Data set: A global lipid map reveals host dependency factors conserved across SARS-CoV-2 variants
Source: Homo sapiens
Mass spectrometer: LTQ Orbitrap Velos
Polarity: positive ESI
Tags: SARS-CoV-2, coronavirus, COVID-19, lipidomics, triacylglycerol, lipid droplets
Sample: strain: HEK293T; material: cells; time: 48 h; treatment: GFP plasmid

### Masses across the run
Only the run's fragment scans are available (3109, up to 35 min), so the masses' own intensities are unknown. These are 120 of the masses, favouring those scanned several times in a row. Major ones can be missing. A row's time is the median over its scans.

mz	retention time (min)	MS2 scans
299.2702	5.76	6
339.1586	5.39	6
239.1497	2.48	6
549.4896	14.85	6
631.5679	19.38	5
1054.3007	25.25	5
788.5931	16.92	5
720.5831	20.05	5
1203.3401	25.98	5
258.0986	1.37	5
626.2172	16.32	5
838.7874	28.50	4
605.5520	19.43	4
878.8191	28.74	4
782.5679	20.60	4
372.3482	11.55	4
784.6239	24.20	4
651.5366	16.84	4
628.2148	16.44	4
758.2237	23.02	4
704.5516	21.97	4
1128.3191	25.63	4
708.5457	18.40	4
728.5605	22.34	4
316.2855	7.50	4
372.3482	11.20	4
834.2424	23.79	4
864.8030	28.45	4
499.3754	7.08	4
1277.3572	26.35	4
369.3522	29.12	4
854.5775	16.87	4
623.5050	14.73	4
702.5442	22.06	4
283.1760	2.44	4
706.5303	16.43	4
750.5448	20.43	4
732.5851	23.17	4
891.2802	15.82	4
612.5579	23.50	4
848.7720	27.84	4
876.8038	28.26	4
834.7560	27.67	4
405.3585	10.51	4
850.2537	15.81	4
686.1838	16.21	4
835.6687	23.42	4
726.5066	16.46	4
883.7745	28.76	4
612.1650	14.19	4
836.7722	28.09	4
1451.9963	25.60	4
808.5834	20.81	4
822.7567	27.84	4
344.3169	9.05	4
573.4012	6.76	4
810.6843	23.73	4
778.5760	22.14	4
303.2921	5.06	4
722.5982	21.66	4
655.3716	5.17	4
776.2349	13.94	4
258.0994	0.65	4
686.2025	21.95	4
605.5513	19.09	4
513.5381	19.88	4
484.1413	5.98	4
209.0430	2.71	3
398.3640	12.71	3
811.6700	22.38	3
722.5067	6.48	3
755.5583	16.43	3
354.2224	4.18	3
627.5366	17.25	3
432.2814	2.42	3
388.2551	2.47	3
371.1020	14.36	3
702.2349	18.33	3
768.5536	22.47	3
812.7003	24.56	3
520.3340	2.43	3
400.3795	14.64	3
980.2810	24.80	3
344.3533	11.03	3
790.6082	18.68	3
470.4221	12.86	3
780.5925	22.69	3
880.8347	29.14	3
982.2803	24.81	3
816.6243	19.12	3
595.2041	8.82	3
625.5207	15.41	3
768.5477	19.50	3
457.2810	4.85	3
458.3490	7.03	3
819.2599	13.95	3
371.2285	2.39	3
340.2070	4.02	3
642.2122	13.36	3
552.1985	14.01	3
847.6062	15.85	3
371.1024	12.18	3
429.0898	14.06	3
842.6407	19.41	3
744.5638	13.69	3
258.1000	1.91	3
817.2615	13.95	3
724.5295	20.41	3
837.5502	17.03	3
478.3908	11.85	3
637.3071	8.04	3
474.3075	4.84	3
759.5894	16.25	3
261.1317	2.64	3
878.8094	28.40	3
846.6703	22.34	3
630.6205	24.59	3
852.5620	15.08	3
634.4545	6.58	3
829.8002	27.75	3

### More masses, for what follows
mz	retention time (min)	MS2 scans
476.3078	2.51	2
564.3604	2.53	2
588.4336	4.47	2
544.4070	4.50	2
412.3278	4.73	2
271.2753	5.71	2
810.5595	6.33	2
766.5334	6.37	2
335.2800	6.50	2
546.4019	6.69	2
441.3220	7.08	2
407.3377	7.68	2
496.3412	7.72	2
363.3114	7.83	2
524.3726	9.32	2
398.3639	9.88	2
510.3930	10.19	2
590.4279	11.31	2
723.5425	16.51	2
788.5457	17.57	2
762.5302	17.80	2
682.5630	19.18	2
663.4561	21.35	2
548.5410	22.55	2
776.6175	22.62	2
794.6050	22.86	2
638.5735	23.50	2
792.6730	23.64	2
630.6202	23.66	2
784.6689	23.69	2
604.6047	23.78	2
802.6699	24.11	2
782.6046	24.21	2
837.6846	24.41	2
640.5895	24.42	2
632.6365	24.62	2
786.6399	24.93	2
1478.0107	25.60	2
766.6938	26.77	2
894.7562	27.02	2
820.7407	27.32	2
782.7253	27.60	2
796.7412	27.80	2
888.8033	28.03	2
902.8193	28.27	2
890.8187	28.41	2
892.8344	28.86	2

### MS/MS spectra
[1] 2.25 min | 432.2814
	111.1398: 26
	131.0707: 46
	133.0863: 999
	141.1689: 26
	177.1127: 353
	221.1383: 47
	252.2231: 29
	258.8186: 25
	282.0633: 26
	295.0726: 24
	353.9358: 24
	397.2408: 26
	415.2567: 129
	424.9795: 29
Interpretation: Nonaethylene glycol, OCCOCCOCCOCCOCCOCCOCCOCCOCCO; C18H38O10, [M+NH4]+. No standard was run. (p = 0.91). Class: Organooxygen compounds.
Fragment ions: 131.0707: C6H11O3+; 133.0863: C6H13O3+; 177.1127: C8H17O4+; 221.1383: C10H21O5+
Ranked candidates for C18H38O10 [M+NH4]+: 0.91 Nonaethylene glycol, OCCOCCOCCOCCOCCOCCOCCOCCOCCO; 0.09 other

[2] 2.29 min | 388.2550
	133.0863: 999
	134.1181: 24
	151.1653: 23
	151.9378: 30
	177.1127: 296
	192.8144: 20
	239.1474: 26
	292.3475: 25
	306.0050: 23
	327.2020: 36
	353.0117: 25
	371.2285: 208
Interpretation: Octaethylene glycol, OCCOCCOCCOCCOCCOCCOCCOCCO; C16H34O9, [M+NH4]+. No standard was run. (p = 0.91). Class: Organooxygen compounds.
Fragment ions: 133.0863: C6H13O3+; 177.1127: C8H17O4+; 371.2285: C16H35O9+ loss of NH3
Ranked candidates for C16H34O9 [M+NH4]+: 0.91 Octaethylene glycol, OCCOCCOCCOCCOCCOCCOCCOCCO; 0.09 other

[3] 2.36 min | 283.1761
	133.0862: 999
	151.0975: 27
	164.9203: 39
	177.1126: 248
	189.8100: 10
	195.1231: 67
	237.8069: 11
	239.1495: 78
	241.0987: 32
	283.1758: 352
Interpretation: Hexaethylene glycol, OCCOCCOCCOCCOCCOCCO; C12H26O7, [M+H]+. No standard was run. (p = 0.96). Class: Organooxygen compounds.
Fragment ions: 133.0862: C6H13O3+; 177.1126: C8H17O4+; 195.1231: C8H19O5+ loss of C4H8O2; 239.1495: C10H23O6+ loss of C2H4O; 283.1758: precursor
Ranked candidates for C12H26O7 [M+H]+: 0.96 Hexaethylene glycol, OCCOCCOCCOCCOCCOCCO; 0.04 other

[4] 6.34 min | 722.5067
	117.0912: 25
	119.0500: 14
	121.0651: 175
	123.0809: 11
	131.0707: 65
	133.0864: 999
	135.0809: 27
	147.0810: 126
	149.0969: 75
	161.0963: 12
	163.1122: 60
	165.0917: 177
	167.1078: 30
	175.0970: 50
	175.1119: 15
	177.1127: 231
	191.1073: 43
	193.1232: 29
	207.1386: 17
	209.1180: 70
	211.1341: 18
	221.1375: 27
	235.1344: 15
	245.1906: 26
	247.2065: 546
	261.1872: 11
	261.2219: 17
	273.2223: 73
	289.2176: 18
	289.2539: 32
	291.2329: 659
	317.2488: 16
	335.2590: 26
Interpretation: [M+NH4]+ of C37H68O12; a weak lead is CCCCCCCCCc1ccc(OCCOCCOCCOCCOCCOCCOCCOCCOCCOCCOCCO)cc1 or something close to it. (p = 0.53). Class: Phenol ethers.
Fragment ions: 121.0651: C8H9O+; 131.0707: C6H11O3+; 133.0864: C6H13O3+; 147.0810: C10H11O+; 149.0969: C10H13O+; 163.1122: C11H15O+; 165.0917: C10H13O2+; 175.0970: C8H15O4+; 177.1127: C8H17O4+; 191.1073: C12H15O2+; 209.1180: C12H17O3+; 247.2065: C17H27O+; 273.2223: C19H29O+; 291.2329: C19H31O2+
Ranked candidates for C37H68O12 [M+NH4]+: 0.39 CCCCCCCCCc1ccc(OCCOCCOCCOCCOCCOCCOCCOCCOCCOCCOCCO)cc1; 0.05 CCCCCCC(C)(C)c1ccc(OCCOCCOCCOCCOCCOCCOCCOCCOCCOCCOCCO)cc1; 0.05 CCC(C)CCC(CC)c1ccc(OCCOCCOCCOCCOCCOCCOCCOCCOCCOCCOCCO)cc1; 0.04 CCCCCC(C)(CC)c1ccc(OCCOCCOCCOCCOCCOCCOCCOCCOCCOCCOCCO)cc1; 0.47 other

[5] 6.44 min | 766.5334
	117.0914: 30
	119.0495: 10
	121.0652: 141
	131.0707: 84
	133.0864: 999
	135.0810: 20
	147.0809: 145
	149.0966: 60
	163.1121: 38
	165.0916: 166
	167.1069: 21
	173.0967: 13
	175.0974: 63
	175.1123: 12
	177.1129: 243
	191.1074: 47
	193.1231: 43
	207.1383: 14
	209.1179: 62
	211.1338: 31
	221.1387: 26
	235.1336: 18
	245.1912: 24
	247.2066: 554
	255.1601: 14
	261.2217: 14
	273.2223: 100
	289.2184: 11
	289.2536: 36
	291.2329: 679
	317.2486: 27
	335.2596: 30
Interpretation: [M+NH4]+ of C39H72O13; a weak lead is CCCCCCCCCc1ccc(OCCOCCOCCOCCOCCOCCOCCOCCOCCOCCOCCOCCO)cc1 or something close to it. (p = 0.53). Class: Phenol ethers.
Fragment ions: 121.0652: C8H9O+; 131.0707: C6H11O3+; 133.0864: C6H13O3+; 147.0809: C10H11O+; 149.0966: C10H13O+; 165.0916: C10H13O2+; 175.0974: C8H15O4+; 177.1129: C8H17O4+; 191.1074: C12H15O2+; 193.1231: C12H17O2+; 209.1179: C12H17O3+; 247.2066: C17H27O+; 273.2223: C19H29O+; 291.2329: C19H31O2+
Ranked candidates for C39H72O13 [M+NH4]+: 0.36 CCCCCCCCCc1ccc(OCCOCCOCCOCCOCCOCCOCCOCCOCCOCCOCCOCCO)cc1; 0.04 CCC(C)CCC(CC)c1ccc(OCCOCCOCCOCCOCCOCCOCCOCCOCCOCCOCCOCCO)cc1; 0.03 CCCCCCC(C)(C)c1ccc(OCCOCCOCCOCCOCCOCCOCCOCCOCCOCCOCCOCCO)cc1; 0.57 other

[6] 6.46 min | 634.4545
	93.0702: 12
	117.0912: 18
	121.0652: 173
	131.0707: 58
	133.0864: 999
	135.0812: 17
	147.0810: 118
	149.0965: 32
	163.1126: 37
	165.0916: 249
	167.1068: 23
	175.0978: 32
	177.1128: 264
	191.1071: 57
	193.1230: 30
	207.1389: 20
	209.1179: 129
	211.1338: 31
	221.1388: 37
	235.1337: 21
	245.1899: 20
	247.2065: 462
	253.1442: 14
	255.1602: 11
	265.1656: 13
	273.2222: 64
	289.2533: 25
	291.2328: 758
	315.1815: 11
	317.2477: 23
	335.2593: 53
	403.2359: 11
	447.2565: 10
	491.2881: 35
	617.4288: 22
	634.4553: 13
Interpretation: [M+NH4]+ of C33H60O10; best candidate, uncertain: Nonoxynol-9, CCCCCCCCCc1ccc(OCCOCCOCCOCCOCCOCCOCCOCCOCCO)cc1. (p = 0.52). Class: Phenol ethers.
Fragment ions: 121.0652: C8H9O+; 131.0707: C6H11O3+; 133.0864: C6H13O3+; 147.0810: C10H11O+; 165.0916: C10H13O2+; 177.1128: C8H17O4+; 191.1071: C12H15O2+; 209.1179: C12H17O3+; 247.2065: C17H27O+; 273.2222: C19H29O+; 291.2328: C19H31O2+; 335.2593: C21H35O3+; 634.4553: precursor
Ranked candidates for C33H60O10 [M+NH4]+: 0.52 Nonoxynol-9, CCCCCCCCCc1ccc(OCCOCCOCCOCCOCCOCCOCCOCCOCCO)cc1; 0.07 CCC(C)CCC(CC)c1ccc(OCCOCCOCCOCCOCCOCCOCCOCCOCCO)cc1; 0.06 CCC(C)CC(C)(CC)c1ccc(OCCOCCOCCOCCOCCOCCOCCOCCOCCO)cc1; 0.05 CCCCCCC(C)(C)c1ccc(OCCOCCOCCOCCOCCOCCOCCOCCOCCO)cc1; 0.30 other

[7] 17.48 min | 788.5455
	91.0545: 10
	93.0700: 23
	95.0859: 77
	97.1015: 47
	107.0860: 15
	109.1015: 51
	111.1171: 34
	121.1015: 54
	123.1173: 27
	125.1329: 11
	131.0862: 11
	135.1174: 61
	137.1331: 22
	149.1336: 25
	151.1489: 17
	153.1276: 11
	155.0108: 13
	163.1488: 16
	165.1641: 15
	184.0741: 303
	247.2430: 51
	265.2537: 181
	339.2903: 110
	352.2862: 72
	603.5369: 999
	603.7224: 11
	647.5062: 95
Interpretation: Lipid: PS 36:2 (C42H78NO10P, [M+H]+).
Fragment ions: 95.0859: C7H11+; 97.1015: C7H13+; 109.1015: C8H13+; 121.1015: C9H13+; 135.1174: C10H15+; 247.2430: C18H31+; 265.2537: C18H33O+; 339.2903: C21H39O3+; 352.2862: C21H38NO3+; 603.5369: C39H71O4+

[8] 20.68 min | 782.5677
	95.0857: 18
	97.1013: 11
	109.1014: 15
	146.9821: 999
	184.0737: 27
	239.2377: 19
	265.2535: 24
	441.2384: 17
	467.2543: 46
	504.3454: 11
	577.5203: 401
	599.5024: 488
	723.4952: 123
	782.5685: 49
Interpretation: [M+Na]+ of PC 34:1, C42H82NO8P. (p = 0.97).
Fragment ions: 146.9821: C2H5NaO4P+; 467.2543: C23H41NaO6P+; 599.5024: C37H68NaO4+; 723.4952: C39H73NaO8P+ loss of C3H9N; 782.5685: precursor

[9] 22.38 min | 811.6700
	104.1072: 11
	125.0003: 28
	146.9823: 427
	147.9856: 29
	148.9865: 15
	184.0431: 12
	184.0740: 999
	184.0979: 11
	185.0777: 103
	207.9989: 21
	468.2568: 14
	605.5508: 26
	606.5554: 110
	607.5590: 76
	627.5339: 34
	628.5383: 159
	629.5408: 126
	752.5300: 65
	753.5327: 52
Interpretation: [M+H]+ of SM 42:3;O2, C47H91N2O6P. (p = 0.97).
Fragment ions: 184.0740: C5H15NO4P+; 629.5408: C36H74N2O4P+

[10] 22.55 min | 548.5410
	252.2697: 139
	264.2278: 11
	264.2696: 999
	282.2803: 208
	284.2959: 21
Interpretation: ceramide; Cer 18:1;O2/18:0; C36H71NO3; [M+H-H2O]+.
Fragment ions: 252.2697: C17H34N+; 264.2696: C18H34N+; 282.2803: C18H36NO+

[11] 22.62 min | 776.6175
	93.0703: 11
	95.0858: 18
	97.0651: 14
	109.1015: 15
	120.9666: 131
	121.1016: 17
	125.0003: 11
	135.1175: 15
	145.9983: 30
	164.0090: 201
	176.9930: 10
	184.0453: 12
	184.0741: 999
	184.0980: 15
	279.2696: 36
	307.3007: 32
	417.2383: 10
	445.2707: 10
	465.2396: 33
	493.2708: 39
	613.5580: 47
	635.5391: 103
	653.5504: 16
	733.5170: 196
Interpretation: [M+H]+ of PC 35:0, C43H86NO8P (rule-based lipid annotation).
Fragment ions: 184.0741: C5H15NO4P+; 613.5580: C41H73O3+; 635.5391: C36H76O6P+

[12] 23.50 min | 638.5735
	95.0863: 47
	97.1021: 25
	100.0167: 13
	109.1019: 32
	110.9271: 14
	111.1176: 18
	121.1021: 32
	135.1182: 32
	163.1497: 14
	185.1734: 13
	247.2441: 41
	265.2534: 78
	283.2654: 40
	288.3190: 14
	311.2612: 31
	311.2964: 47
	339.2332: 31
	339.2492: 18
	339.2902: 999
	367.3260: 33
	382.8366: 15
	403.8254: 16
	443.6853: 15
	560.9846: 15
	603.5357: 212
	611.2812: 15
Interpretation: Lipid: DG 18:1_18:1 (C39H72O5, [M+NH4]+).
Fragment ions: 95.0863: C7H11+; 265.2534: C18H33O+; 311.2964: C20H39O2+; 339.2902: C21H39O3+; 603.5357: C39H71O4+ loss of H2O + NH3

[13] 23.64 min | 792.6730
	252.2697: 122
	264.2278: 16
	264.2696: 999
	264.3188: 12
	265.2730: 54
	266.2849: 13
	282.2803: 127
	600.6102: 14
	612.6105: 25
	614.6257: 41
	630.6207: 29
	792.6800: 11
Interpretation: Probably HexCer 42:2;O2, C48H91NO8, as [M+H-H2O]+. (p = 0.82).
Fragment ions: 252.2697: C17H34N+; 264.2696: C18H34N+; 282.2803: C18H36NO+; 614.6257: C42H80NO+; 792.6800: precursor

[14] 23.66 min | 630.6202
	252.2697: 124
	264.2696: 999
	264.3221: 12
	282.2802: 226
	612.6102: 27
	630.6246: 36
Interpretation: [M+H-H2O]+ of Cer 18:1;O2/24:1, C42H81NO3 (rule-based lipid annotation).
Fragment ions: 252.2697: C17H34N+; 264.2696: C18H34N+; 282.2802: C18H36NO+; 630.6246: precursor

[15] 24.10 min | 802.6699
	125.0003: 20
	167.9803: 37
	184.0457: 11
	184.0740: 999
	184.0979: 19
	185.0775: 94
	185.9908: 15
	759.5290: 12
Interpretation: ether phosphatidylcholine; PC O-38:1; C46H92NO7P; [M+H]+.
Fragment ions: 184.0740: C5H15NO4P+

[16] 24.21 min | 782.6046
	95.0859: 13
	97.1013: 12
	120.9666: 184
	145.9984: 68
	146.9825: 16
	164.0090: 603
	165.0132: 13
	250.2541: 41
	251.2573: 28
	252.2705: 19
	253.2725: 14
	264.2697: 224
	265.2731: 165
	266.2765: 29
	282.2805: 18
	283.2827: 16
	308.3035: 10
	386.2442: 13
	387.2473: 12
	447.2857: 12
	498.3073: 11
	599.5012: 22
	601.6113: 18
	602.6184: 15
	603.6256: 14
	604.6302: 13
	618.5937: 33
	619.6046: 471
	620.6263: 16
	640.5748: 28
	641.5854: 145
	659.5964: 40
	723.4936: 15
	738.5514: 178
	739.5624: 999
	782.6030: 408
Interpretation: Tentatively the lipid PE O-38:1 (C43H86NO7P, [M+Na]+). (p = 0.89).
Fragment ions: 145.9984: C2H6NNaO3P+; 164.0090: C2H8NNaO4P+; 250.2541: C17H32N+; 264.2697: C18H34N+; 619.6046: C41H79O3+; 641.5854: C41H78NaO3+; 659.5964: C41H80NaO4+; 739.5624: C41H81NaO7P+ loss of C2H5N; 782.6030: precursor

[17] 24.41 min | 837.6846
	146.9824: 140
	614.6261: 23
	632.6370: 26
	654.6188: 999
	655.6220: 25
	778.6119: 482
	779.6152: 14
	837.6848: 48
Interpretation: Probably SM 42:1;O2, C47H95N2O6P, as [M+Na]+. (p = 0.83).
Fragment ions: 146.9824: C2H5NaO4P+; 778.6119: C44H86NNaO6P+ loss of C3H9N; 837.6848: precursor

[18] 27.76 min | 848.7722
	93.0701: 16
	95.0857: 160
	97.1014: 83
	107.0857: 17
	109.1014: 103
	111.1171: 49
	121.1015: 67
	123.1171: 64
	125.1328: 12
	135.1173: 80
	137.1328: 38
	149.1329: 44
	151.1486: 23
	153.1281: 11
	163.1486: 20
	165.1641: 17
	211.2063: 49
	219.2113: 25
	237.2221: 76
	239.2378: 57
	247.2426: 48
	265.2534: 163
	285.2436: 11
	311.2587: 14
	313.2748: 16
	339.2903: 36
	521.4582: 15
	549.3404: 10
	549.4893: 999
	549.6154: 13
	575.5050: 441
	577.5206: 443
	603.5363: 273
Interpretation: Level 3: TG 50:2 | C53H98O6 | [M+NH4]+.
Fragment ions: 95.0857: C7H11+; 97.1014: C7H13+; 109.1014: C8H13+; 111.1171: C8H15+; 121.1015: C9H13+; 123.1171: C9H15+; 135.1173: C10H15+; 149.1329: C11H17+; 211.2063: C14H27O+; 237.2221: C16H29O+; 239.2378: C16H31O+; 247.2426: C18H31+; 265.2534: C18H33O+; 549.4893: C35H65O4+; 575.5050: C37H67O4+; 577.5206: C37H69O4+; 603.5363: C39H71O4+

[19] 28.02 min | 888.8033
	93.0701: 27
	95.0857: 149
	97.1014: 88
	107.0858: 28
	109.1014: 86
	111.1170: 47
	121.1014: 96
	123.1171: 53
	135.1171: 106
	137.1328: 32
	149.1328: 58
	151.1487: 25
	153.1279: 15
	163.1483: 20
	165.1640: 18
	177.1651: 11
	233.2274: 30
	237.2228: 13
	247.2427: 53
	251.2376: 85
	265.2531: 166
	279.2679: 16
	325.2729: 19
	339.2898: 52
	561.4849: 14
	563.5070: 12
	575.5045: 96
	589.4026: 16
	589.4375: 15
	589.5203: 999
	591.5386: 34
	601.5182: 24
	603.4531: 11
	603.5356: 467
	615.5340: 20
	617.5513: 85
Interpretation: [M+NH4]+ of TG 53:3, C56H102O6 (rule-based lipid annotation).
Fragment ions: 95.0857: C7H11+; 97.1014: C7H13+; 109.1014: C8H13+; 111.1170: C8H15+; 121.1014: C9H13+; 123.1171: C9H15+; 135.1171: C10H15+; 149.1328: C11H17+; 247.2427: C18H31+; 251.2376: C17H31O+; 265.2531: C18H33O+; 339.2898: C21H39O3+; 575.5045: C37H67O4+; 589.5203: C38H69O4+; 603.5356: C39H71O4+; 617.5513: C40H73O4+

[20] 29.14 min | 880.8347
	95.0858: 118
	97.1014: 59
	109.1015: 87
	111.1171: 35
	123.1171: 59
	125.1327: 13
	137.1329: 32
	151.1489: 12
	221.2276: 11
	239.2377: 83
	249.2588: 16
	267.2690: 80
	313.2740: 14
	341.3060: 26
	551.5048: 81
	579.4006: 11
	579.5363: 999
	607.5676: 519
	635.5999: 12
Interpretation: [M+NH4]+ of TG 52:0, C55H106O6 (rule-based lipid annotation).
Fragment ions: 95.0858: C7H11+; 97.1014: C7H13+; 109.1015: C8H13+; 123.1171: C9H15+; 239.2377: C16H31O+; 267.2690: C18H35O+; 551.5048: C35H67O4+; 579.5363: C37H71O4+; 607.5676: C39H75O4+

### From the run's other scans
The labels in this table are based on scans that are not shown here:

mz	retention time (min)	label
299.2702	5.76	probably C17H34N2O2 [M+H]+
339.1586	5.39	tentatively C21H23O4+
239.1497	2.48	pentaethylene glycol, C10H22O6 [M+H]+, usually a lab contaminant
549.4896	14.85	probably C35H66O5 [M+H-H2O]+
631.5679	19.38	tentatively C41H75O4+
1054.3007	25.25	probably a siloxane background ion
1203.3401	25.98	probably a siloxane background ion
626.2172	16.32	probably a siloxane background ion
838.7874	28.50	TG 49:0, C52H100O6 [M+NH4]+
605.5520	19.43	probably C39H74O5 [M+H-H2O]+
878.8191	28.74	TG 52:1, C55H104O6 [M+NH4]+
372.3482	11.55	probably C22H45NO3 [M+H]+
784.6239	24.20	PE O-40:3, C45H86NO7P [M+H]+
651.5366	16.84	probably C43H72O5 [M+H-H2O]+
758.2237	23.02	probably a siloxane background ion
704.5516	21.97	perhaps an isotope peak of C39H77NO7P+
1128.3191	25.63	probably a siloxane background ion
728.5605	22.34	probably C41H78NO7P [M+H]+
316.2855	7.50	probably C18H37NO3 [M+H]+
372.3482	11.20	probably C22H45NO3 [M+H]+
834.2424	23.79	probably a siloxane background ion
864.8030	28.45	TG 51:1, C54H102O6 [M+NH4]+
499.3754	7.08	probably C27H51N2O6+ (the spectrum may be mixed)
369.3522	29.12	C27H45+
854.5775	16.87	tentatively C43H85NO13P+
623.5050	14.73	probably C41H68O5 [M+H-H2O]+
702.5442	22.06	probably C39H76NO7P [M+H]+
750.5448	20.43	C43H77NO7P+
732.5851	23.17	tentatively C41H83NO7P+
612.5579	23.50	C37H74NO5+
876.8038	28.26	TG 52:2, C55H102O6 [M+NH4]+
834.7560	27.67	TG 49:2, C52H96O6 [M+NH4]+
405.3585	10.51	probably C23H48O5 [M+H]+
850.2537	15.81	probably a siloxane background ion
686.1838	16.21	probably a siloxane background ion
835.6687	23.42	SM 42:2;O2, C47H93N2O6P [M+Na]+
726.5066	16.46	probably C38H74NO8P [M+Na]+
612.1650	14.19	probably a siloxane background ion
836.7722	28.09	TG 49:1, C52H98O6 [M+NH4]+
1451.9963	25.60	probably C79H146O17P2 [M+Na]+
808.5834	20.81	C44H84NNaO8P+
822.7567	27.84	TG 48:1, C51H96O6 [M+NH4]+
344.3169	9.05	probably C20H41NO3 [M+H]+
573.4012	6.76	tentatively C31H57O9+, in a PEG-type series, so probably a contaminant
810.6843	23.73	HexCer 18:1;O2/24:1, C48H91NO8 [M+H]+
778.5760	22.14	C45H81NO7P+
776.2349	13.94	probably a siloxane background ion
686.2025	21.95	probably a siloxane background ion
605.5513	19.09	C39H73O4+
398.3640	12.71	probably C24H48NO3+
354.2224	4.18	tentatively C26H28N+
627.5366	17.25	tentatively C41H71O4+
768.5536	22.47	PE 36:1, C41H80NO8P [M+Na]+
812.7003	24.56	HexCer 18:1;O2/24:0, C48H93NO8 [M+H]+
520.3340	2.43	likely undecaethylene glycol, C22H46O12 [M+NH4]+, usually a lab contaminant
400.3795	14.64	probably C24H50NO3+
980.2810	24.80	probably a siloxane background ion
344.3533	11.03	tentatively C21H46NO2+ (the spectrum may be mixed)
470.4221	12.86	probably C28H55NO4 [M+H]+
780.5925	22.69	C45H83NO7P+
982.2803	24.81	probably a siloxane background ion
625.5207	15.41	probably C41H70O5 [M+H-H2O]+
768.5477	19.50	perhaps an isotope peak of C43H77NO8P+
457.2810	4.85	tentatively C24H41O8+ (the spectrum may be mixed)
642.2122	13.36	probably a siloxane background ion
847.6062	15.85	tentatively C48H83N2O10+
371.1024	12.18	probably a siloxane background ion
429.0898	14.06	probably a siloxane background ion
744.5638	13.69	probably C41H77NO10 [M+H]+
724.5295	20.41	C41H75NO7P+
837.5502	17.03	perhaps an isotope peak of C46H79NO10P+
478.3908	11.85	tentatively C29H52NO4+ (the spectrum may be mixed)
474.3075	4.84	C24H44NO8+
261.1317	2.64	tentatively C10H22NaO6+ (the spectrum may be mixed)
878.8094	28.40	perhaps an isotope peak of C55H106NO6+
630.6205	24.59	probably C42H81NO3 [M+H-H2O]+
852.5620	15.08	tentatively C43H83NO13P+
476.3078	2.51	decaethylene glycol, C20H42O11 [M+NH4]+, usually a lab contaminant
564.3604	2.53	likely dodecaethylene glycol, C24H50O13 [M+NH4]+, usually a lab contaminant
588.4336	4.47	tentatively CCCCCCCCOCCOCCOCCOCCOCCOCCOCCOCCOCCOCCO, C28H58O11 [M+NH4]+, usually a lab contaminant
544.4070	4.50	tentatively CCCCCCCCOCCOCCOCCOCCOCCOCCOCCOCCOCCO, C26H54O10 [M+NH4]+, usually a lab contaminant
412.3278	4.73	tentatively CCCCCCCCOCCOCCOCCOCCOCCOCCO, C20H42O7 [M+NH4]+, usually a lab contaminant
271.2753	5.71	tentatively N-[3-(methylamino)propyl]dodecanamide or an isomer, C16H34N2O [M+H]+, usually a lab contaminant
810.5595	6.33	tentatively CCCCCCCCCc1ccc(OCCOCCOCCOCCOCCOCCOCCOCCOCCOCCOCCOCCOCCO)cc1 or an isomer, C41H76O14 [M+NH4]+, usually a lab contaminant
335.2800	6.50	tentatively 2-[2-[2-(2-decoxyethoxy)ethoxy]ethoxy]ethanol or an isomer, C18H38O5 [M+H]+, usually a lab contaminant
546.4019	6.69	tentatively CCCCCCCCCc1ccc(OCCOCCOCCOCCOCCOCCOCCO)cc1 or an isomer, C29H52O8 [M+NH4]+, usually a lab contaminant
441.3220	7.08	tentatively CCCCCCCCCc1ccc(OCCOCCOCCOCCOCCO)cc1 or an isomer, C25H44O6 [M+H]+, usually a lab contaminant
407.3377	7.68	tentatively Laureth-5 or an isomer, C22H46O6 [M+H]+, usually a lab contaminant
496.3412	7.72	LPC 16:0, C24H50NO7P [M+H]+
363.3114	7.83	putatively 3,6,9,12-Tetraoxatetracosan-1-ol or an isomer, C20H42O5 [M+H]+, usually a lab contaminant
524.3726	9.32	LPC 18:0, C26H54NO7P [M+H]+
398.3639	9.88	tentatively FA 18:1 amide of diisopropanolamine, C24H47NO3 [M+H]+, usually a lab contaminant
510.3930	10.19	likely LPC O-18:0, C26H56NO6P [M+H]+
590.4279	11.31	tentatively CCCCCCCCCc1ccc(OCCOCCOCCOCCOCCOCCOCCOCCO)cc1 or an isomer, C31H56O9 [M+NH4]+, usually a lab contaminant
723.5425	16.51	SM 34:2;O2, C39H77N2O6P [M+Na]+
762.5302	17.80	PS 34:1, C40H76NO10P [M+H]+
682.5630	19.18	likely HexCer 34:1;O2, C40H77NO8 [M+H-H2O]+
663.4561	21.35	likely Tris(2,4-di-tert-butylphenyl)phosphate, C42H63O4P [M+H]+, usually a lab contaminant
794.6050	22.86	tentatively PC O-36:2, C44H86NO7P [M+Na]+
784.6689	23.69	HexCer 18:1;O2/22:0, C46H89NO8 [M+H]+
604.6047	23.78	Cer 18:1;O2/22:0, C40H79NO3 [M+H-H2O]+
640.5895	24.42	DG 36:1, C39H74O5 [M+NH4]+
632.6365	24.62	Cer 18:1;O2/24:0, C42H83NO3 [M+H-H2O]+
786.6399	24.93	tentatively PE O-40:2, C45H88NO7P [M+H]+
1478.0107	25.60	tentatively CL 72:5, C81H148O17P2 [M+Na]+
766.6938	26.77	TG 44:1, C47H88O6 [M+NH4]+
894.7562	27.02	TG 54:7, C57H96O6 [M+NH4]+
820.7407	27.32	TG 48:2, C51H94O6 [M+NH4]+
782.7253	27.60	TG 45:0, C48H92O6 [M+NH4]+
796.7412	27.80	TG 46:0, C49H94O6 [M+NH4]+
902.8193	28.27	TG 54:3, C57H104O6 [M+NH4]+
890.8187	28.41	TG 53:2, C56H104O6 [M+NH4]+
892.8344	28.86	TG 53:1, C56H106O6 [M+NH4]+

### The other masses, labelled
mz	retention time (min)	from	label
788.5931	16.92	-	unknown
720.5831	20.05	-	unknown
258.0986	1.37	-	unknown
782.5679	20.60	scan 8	PC 34:1, C42H82NO8P [M+Na]+
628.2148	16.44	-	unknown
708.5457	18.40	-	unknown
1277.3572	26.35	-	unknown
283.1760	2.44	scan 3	Hexaethylene glycol, C12H26O7 [M+H]+, usually a lab contaminant
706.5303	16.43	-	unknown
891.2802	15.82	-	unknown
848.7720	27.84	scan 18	TG 50:2, C53H98O6 [M+NH4]+
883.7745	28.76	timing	probably [M+Na]+ of the molecule that gives 878.8191 (TG 52:1)
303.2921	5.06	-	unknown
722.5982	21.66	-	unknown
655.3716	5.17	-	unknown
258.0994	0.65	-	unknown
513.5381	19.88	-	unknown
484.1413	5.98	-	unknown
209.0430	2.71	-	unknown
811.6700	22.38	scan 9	SM 42:3;O2, C47H91N2O6P [M+H]+
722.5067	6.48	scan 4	tentatively CCCCCCCCCc1ccc(OCCOCCOCCOCCOCCOCCOCCOCCOCCOCCOCCO)cc1 or an isomer, C37H68O12 [M+NH4]+, usually a lab contaminant
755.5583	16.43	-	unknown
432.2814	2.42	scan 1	Nonaethylene glycol, C18H38O10 [M+NH4]+, usually a lab contaminant
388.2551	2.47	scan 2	Octaethylene glycol, C16H34O9 [M+NH4]+, usually a lab contaminant
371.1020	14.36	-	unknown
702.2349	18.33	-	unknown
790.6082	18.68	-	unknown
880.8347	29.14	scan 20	TG 52:0, C55H106O6 [M+NH4]+
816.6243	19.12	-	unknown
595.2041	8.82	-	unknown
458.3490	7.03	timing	probably [M+NH4]+ of the molecule that gives 441.3220 (tentatively CCCCCCCCCc1ccc(OCCOCCOCCOCCOCCO)cc1 or an isomer), usually a lab contaminant
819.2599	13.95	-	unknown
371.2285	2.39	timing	probably [M+H]+ of the molecule that gives 388.2551 (Octaethylene glycol), usually a lab contaminant
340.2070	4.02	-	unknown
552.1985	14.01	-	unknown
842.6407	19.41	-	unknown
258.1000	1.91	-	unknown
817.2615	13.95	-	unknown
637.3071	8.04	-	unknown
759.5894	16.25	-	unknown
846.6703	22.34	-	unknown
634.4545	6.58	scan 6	tentatively Nonoxynol-9, C33H60O10 [M+NH4]+, usually a lab contaminant
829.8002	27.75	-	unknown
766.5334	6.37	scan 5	tentatively CCCCCCCCCc1ccc(OCCOCCOCCOCCOCCOCCOCCOCCOCCOCCOCCOCCO)cc1 or an isomer, C39H72O13 [M+NH4]+, usually a lab contaminant
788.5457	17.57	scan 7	PS 36:2, C42H78NO10P [M+H]+
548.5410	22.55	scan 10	Cer 18:1;O2/18:0, C36H71NO3 [M+H-H2O]+
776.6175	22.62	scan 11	PC 35:0, C43H86NO8P [M+H]+
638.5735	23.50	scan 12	DG 18:1_18:1, C39H72O5 [M+NH4]+
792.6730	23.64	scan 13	likely HexCer 42:2;O2, C48H91NO8 [M+H-H2O]+
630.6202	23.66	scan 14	Cer 18:1;O2/24:1, C42H81NO3 [M+H-H2O]+
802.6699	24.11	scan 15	PC O-38:1, C46H92NO7P [M+H]+
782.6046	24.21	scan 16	tentatively PE O-38:1, C43H86NO7P [M+Na]+
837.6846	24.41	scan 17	likely SM 42:1;O2, C47H95N2O6P [M+Na]+
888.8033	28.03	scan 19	TG 53:3, C56H102O6 [M+NH4]+

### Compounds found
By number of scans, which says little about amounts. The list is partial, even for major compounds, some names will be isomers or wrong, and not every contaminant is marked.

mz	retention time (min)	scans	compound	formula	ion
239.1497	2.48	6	pentaethylene glycol, usually a lab contaminant	C10H22O6	[M+H]+
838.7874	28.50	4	TG 49:0	C52H100O6	[M+NH4]+
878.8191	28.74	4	TG 52:1	C55H104O6	[M+NH4]+
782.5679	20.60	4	PC 34:1	C42H82NO8P	[M+Na]+
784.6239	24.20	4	PE O-40:3	C45H86NO7P	[M+H]+
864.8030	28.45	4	TG 51:1	C54H102O6	[M+NH4]+
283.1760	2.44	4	Hexaethylene glycol, usually a lab contaminant	C12H26O7	[M+H]+
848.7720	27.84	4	TG 50:2	C53H98O6	[M+NH4]+
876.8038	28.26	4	TG 52:2	C55H102O6	[M+NH4]+
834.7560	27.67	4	TG 49:2	C52H96O6	[M+NH4]+
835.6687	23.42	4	SM 42:2;O2	C47H93N2O6P	[M+Na]+
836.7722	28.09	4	TG 49:1	C52H98O6	[M+NH4]+
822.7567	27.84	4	TG 48:1	C51H96O6	[M+NH4]+
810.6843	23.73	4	HexCer 18:1;O2/24:1	C48H91NO8	[M+H]+
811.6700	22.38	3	SM 42:3;O2	C47H91N2O6P	[M+H]+
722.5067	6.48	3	tentatively CCCCCCCCCc1ccc(OCCOCCOCCOCCOCCOCCOCCOCCOCCOCCOCCO)cc1 or an isomer, usually a lab contaminant	C37H68O12	[M+NH4]+
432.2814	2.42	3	Nonaethylene glycol, usually a lab contaminant	C18H38O10	[M+NH4]+
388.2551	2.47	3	Octaethylene glycol, usually a lab contaminant	C16H34O9	[M+NH4]+
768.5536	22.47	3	PE 36:1	C41H80NO8P	[M+Na]+
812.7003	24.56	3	HexCer 18:1;O2/24:0	C48H93NO8	[M+H]+
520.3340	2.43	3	likely undecaethylene glycol, usually a lab contaminant	C22H46O12	[M+NH4]+
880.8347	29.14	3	TG 52:0	C55H106O6	[M+NH4]+
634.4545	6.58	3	tentatively Nonoxynol-9, usually a lab contaminant	C33H60O10	[M+NH4]+
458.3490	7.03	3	tentatively CCCCCCCCCc1ccc(OCCOCCOCCOCCOCCO)cc1 or an isomer, usually a lab contaminant	C25H44O6	probably [M+NH4]+
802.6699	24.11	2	PC O-38:1	C46H92NO7P	[M+H]+
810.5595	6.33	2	tentatively CCCCCCCCCc1ccc(OCCOCCOCCOCCOCCOCCOCCOCCOCCOCCOCCOCCOCCO)cc1 or an isomer, usually a lab contaminant	C41H76O14	[M+NH4]+
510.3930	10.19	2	likely LPC O-18:0	C26H56NO6P	[M+H]+
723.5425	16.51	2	SM 34:2;O2	C39H77N2O6P	[M+Na]+
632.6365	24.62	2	Cer 18:1;O2/24:0	C42H83NO3	[M+H-H2O]+
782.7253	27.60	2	TG 45:0	C48H92O6	[M+NH4]+
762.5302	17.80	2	PS 34:1	C40H76NO10P	[M+H]+
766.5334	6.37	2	tentatively CCCCCCCCCc1ccc(OCCOCCOCCOCCOCCOCCOCCOCCOCCOCCOCCOCCO)cc1 or an isomer, usually a lab contaminant	C39H72O13	[M+NH4]+
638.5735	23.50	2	DG 18:1_18:1	C39H72O5	[M+NH4]+
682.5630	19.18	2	likely HexCer 34:1;O2	C40H77NO8	[M+H-H2O]+
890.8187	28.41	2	TG 53:2	C56H104O6	[M+NH4]+
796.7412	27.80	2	TG 46:0	C49H94O6	[M+NH4]+
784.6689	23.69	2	HexCer 18:1;O2/22:0	C46H89NO8	[M+H]+
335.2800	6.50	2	tentatively 2-[2-[2-(2-decoxyethoxy)ethoxy]ethoxy]ethanol or an isomer, usually a lab contaminant	C18H38O5	[M+H]+
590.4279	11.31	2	tentatively CCCCCCCCCc1ccc(OCCOCCOCCOCCOCCOCCOCCOCCO)cc1 or an isomer, usually a lab contaminant	C31H56O9	[M+NH4]+
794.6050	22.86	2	tentatively PC O-36:2	C44H86NO7P	[M+Na]+
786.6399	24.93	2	tentatively PE O-40:2	C45H88NO7P	[M+H]+
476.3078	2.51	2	decaethylene glycol, usually a lab contaminant	C20H42O11	[M+NH4]+
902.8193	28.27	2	TG 54:3	C57H104O6	[M+NH4]+
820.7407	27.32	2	TG 48:2	C51H94O6	[M+NH4]+
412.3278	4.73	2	tentatively CCCCCCCCOCCOCCOCCOCCOCCOCCO, usually a lab contaminant	C20H42O7	[M+NH4]+
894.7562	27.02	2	TG 54:7	C57H96O6	[M+NH4]+
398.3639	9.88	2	tentatively FA 18:1 amide of diisopropanolamine, usually a lab contaminant	C24H47NO3	[M+H]+
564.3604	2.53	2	likely dodecaethylene glycol, usually a lab contaminant	C24H50O13	[M+NH4]+
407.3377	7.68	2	tentatively Laureth-5 or an isomer, usually a lab contaminant	C22H46O6	[M+H]+
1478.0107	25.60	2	tentatively CL 72:5	C81H148O17P2	[M+Na]+
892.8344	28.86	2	TG 53:1	C56H106O6	[M+NH4]+
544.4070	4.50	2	tentatively CCCCCCCCOCCOCCOCCOCCOCCOCCOCCOCCOCCO, usually a lab contaminant	C26H54O10	[M+NH4]+
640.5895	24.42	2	DG 36:1	C39H74O5	[M+NH4]+
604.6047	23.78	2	Cer 18:1;O2/22:0	C40H79NO3	[M+H-H2O]+
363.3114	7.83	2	putatively 3,6,9,12-Tetraoxatetracosan-1-ol or an isomer, usually a lab contaminant	C20H42O5	[M+H]+
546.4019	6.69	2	tentatively CCCCCCCCCc1ccc(OCCOCCOCCOCCOCCOCCOCCO)cc1 or an isomer, usually a lab contaminant	C29H52O8	[M+NH4]+
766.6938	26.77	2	TG 44:1	C47H88O6	[M+NH4]+
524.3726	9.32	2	LPC 18:0	C26H54NO7P	[M+H]+
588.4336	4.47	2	tentatively CCCCCCCCOCCOCCOCCOCCOCCOCCOCCOCCOCCOCCO, usually a lab contaminant	C28H58O11	[M+NH4]+
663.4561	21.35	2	likely Tris(2,4-di-tert-butylphenyl)phosphate, usually a lab contaminant	C42H63O4P	[M+H]+
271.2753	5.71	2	tentatively N-[3-(methylamino)propyl]dodecanamide or an isomer, usually a lab contaminant	C16H34N2O	[M+H]+
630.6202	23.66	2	Cer 18:1;O2/24:1	C42H81NO3	[M+H-H2O]+
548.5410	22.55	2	Cer 18:1;O2/18:0	C36H71NO3	[M+H-H2O]+
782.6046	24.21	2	tentatively PE O-38:1	C43H86NO7P	[M+Na]+
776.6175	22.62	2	PC 35:0	C43H86NO8P	[M+H]+
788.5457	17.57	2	PS 36:2	C42H78NO10P	[M+H]+
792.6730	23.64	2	likely HexCer 42:2;O2	C48H91NO8	[M+H-H2O]+
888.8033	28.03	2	TG 53:3	C56H102O6	[M+NH4]+
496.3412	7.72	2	LPC 16:0	C24H50NO7P	[M+H]+
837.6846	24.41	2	likely SM 42:1;O2	C47H95N2O6P	[M+Na]+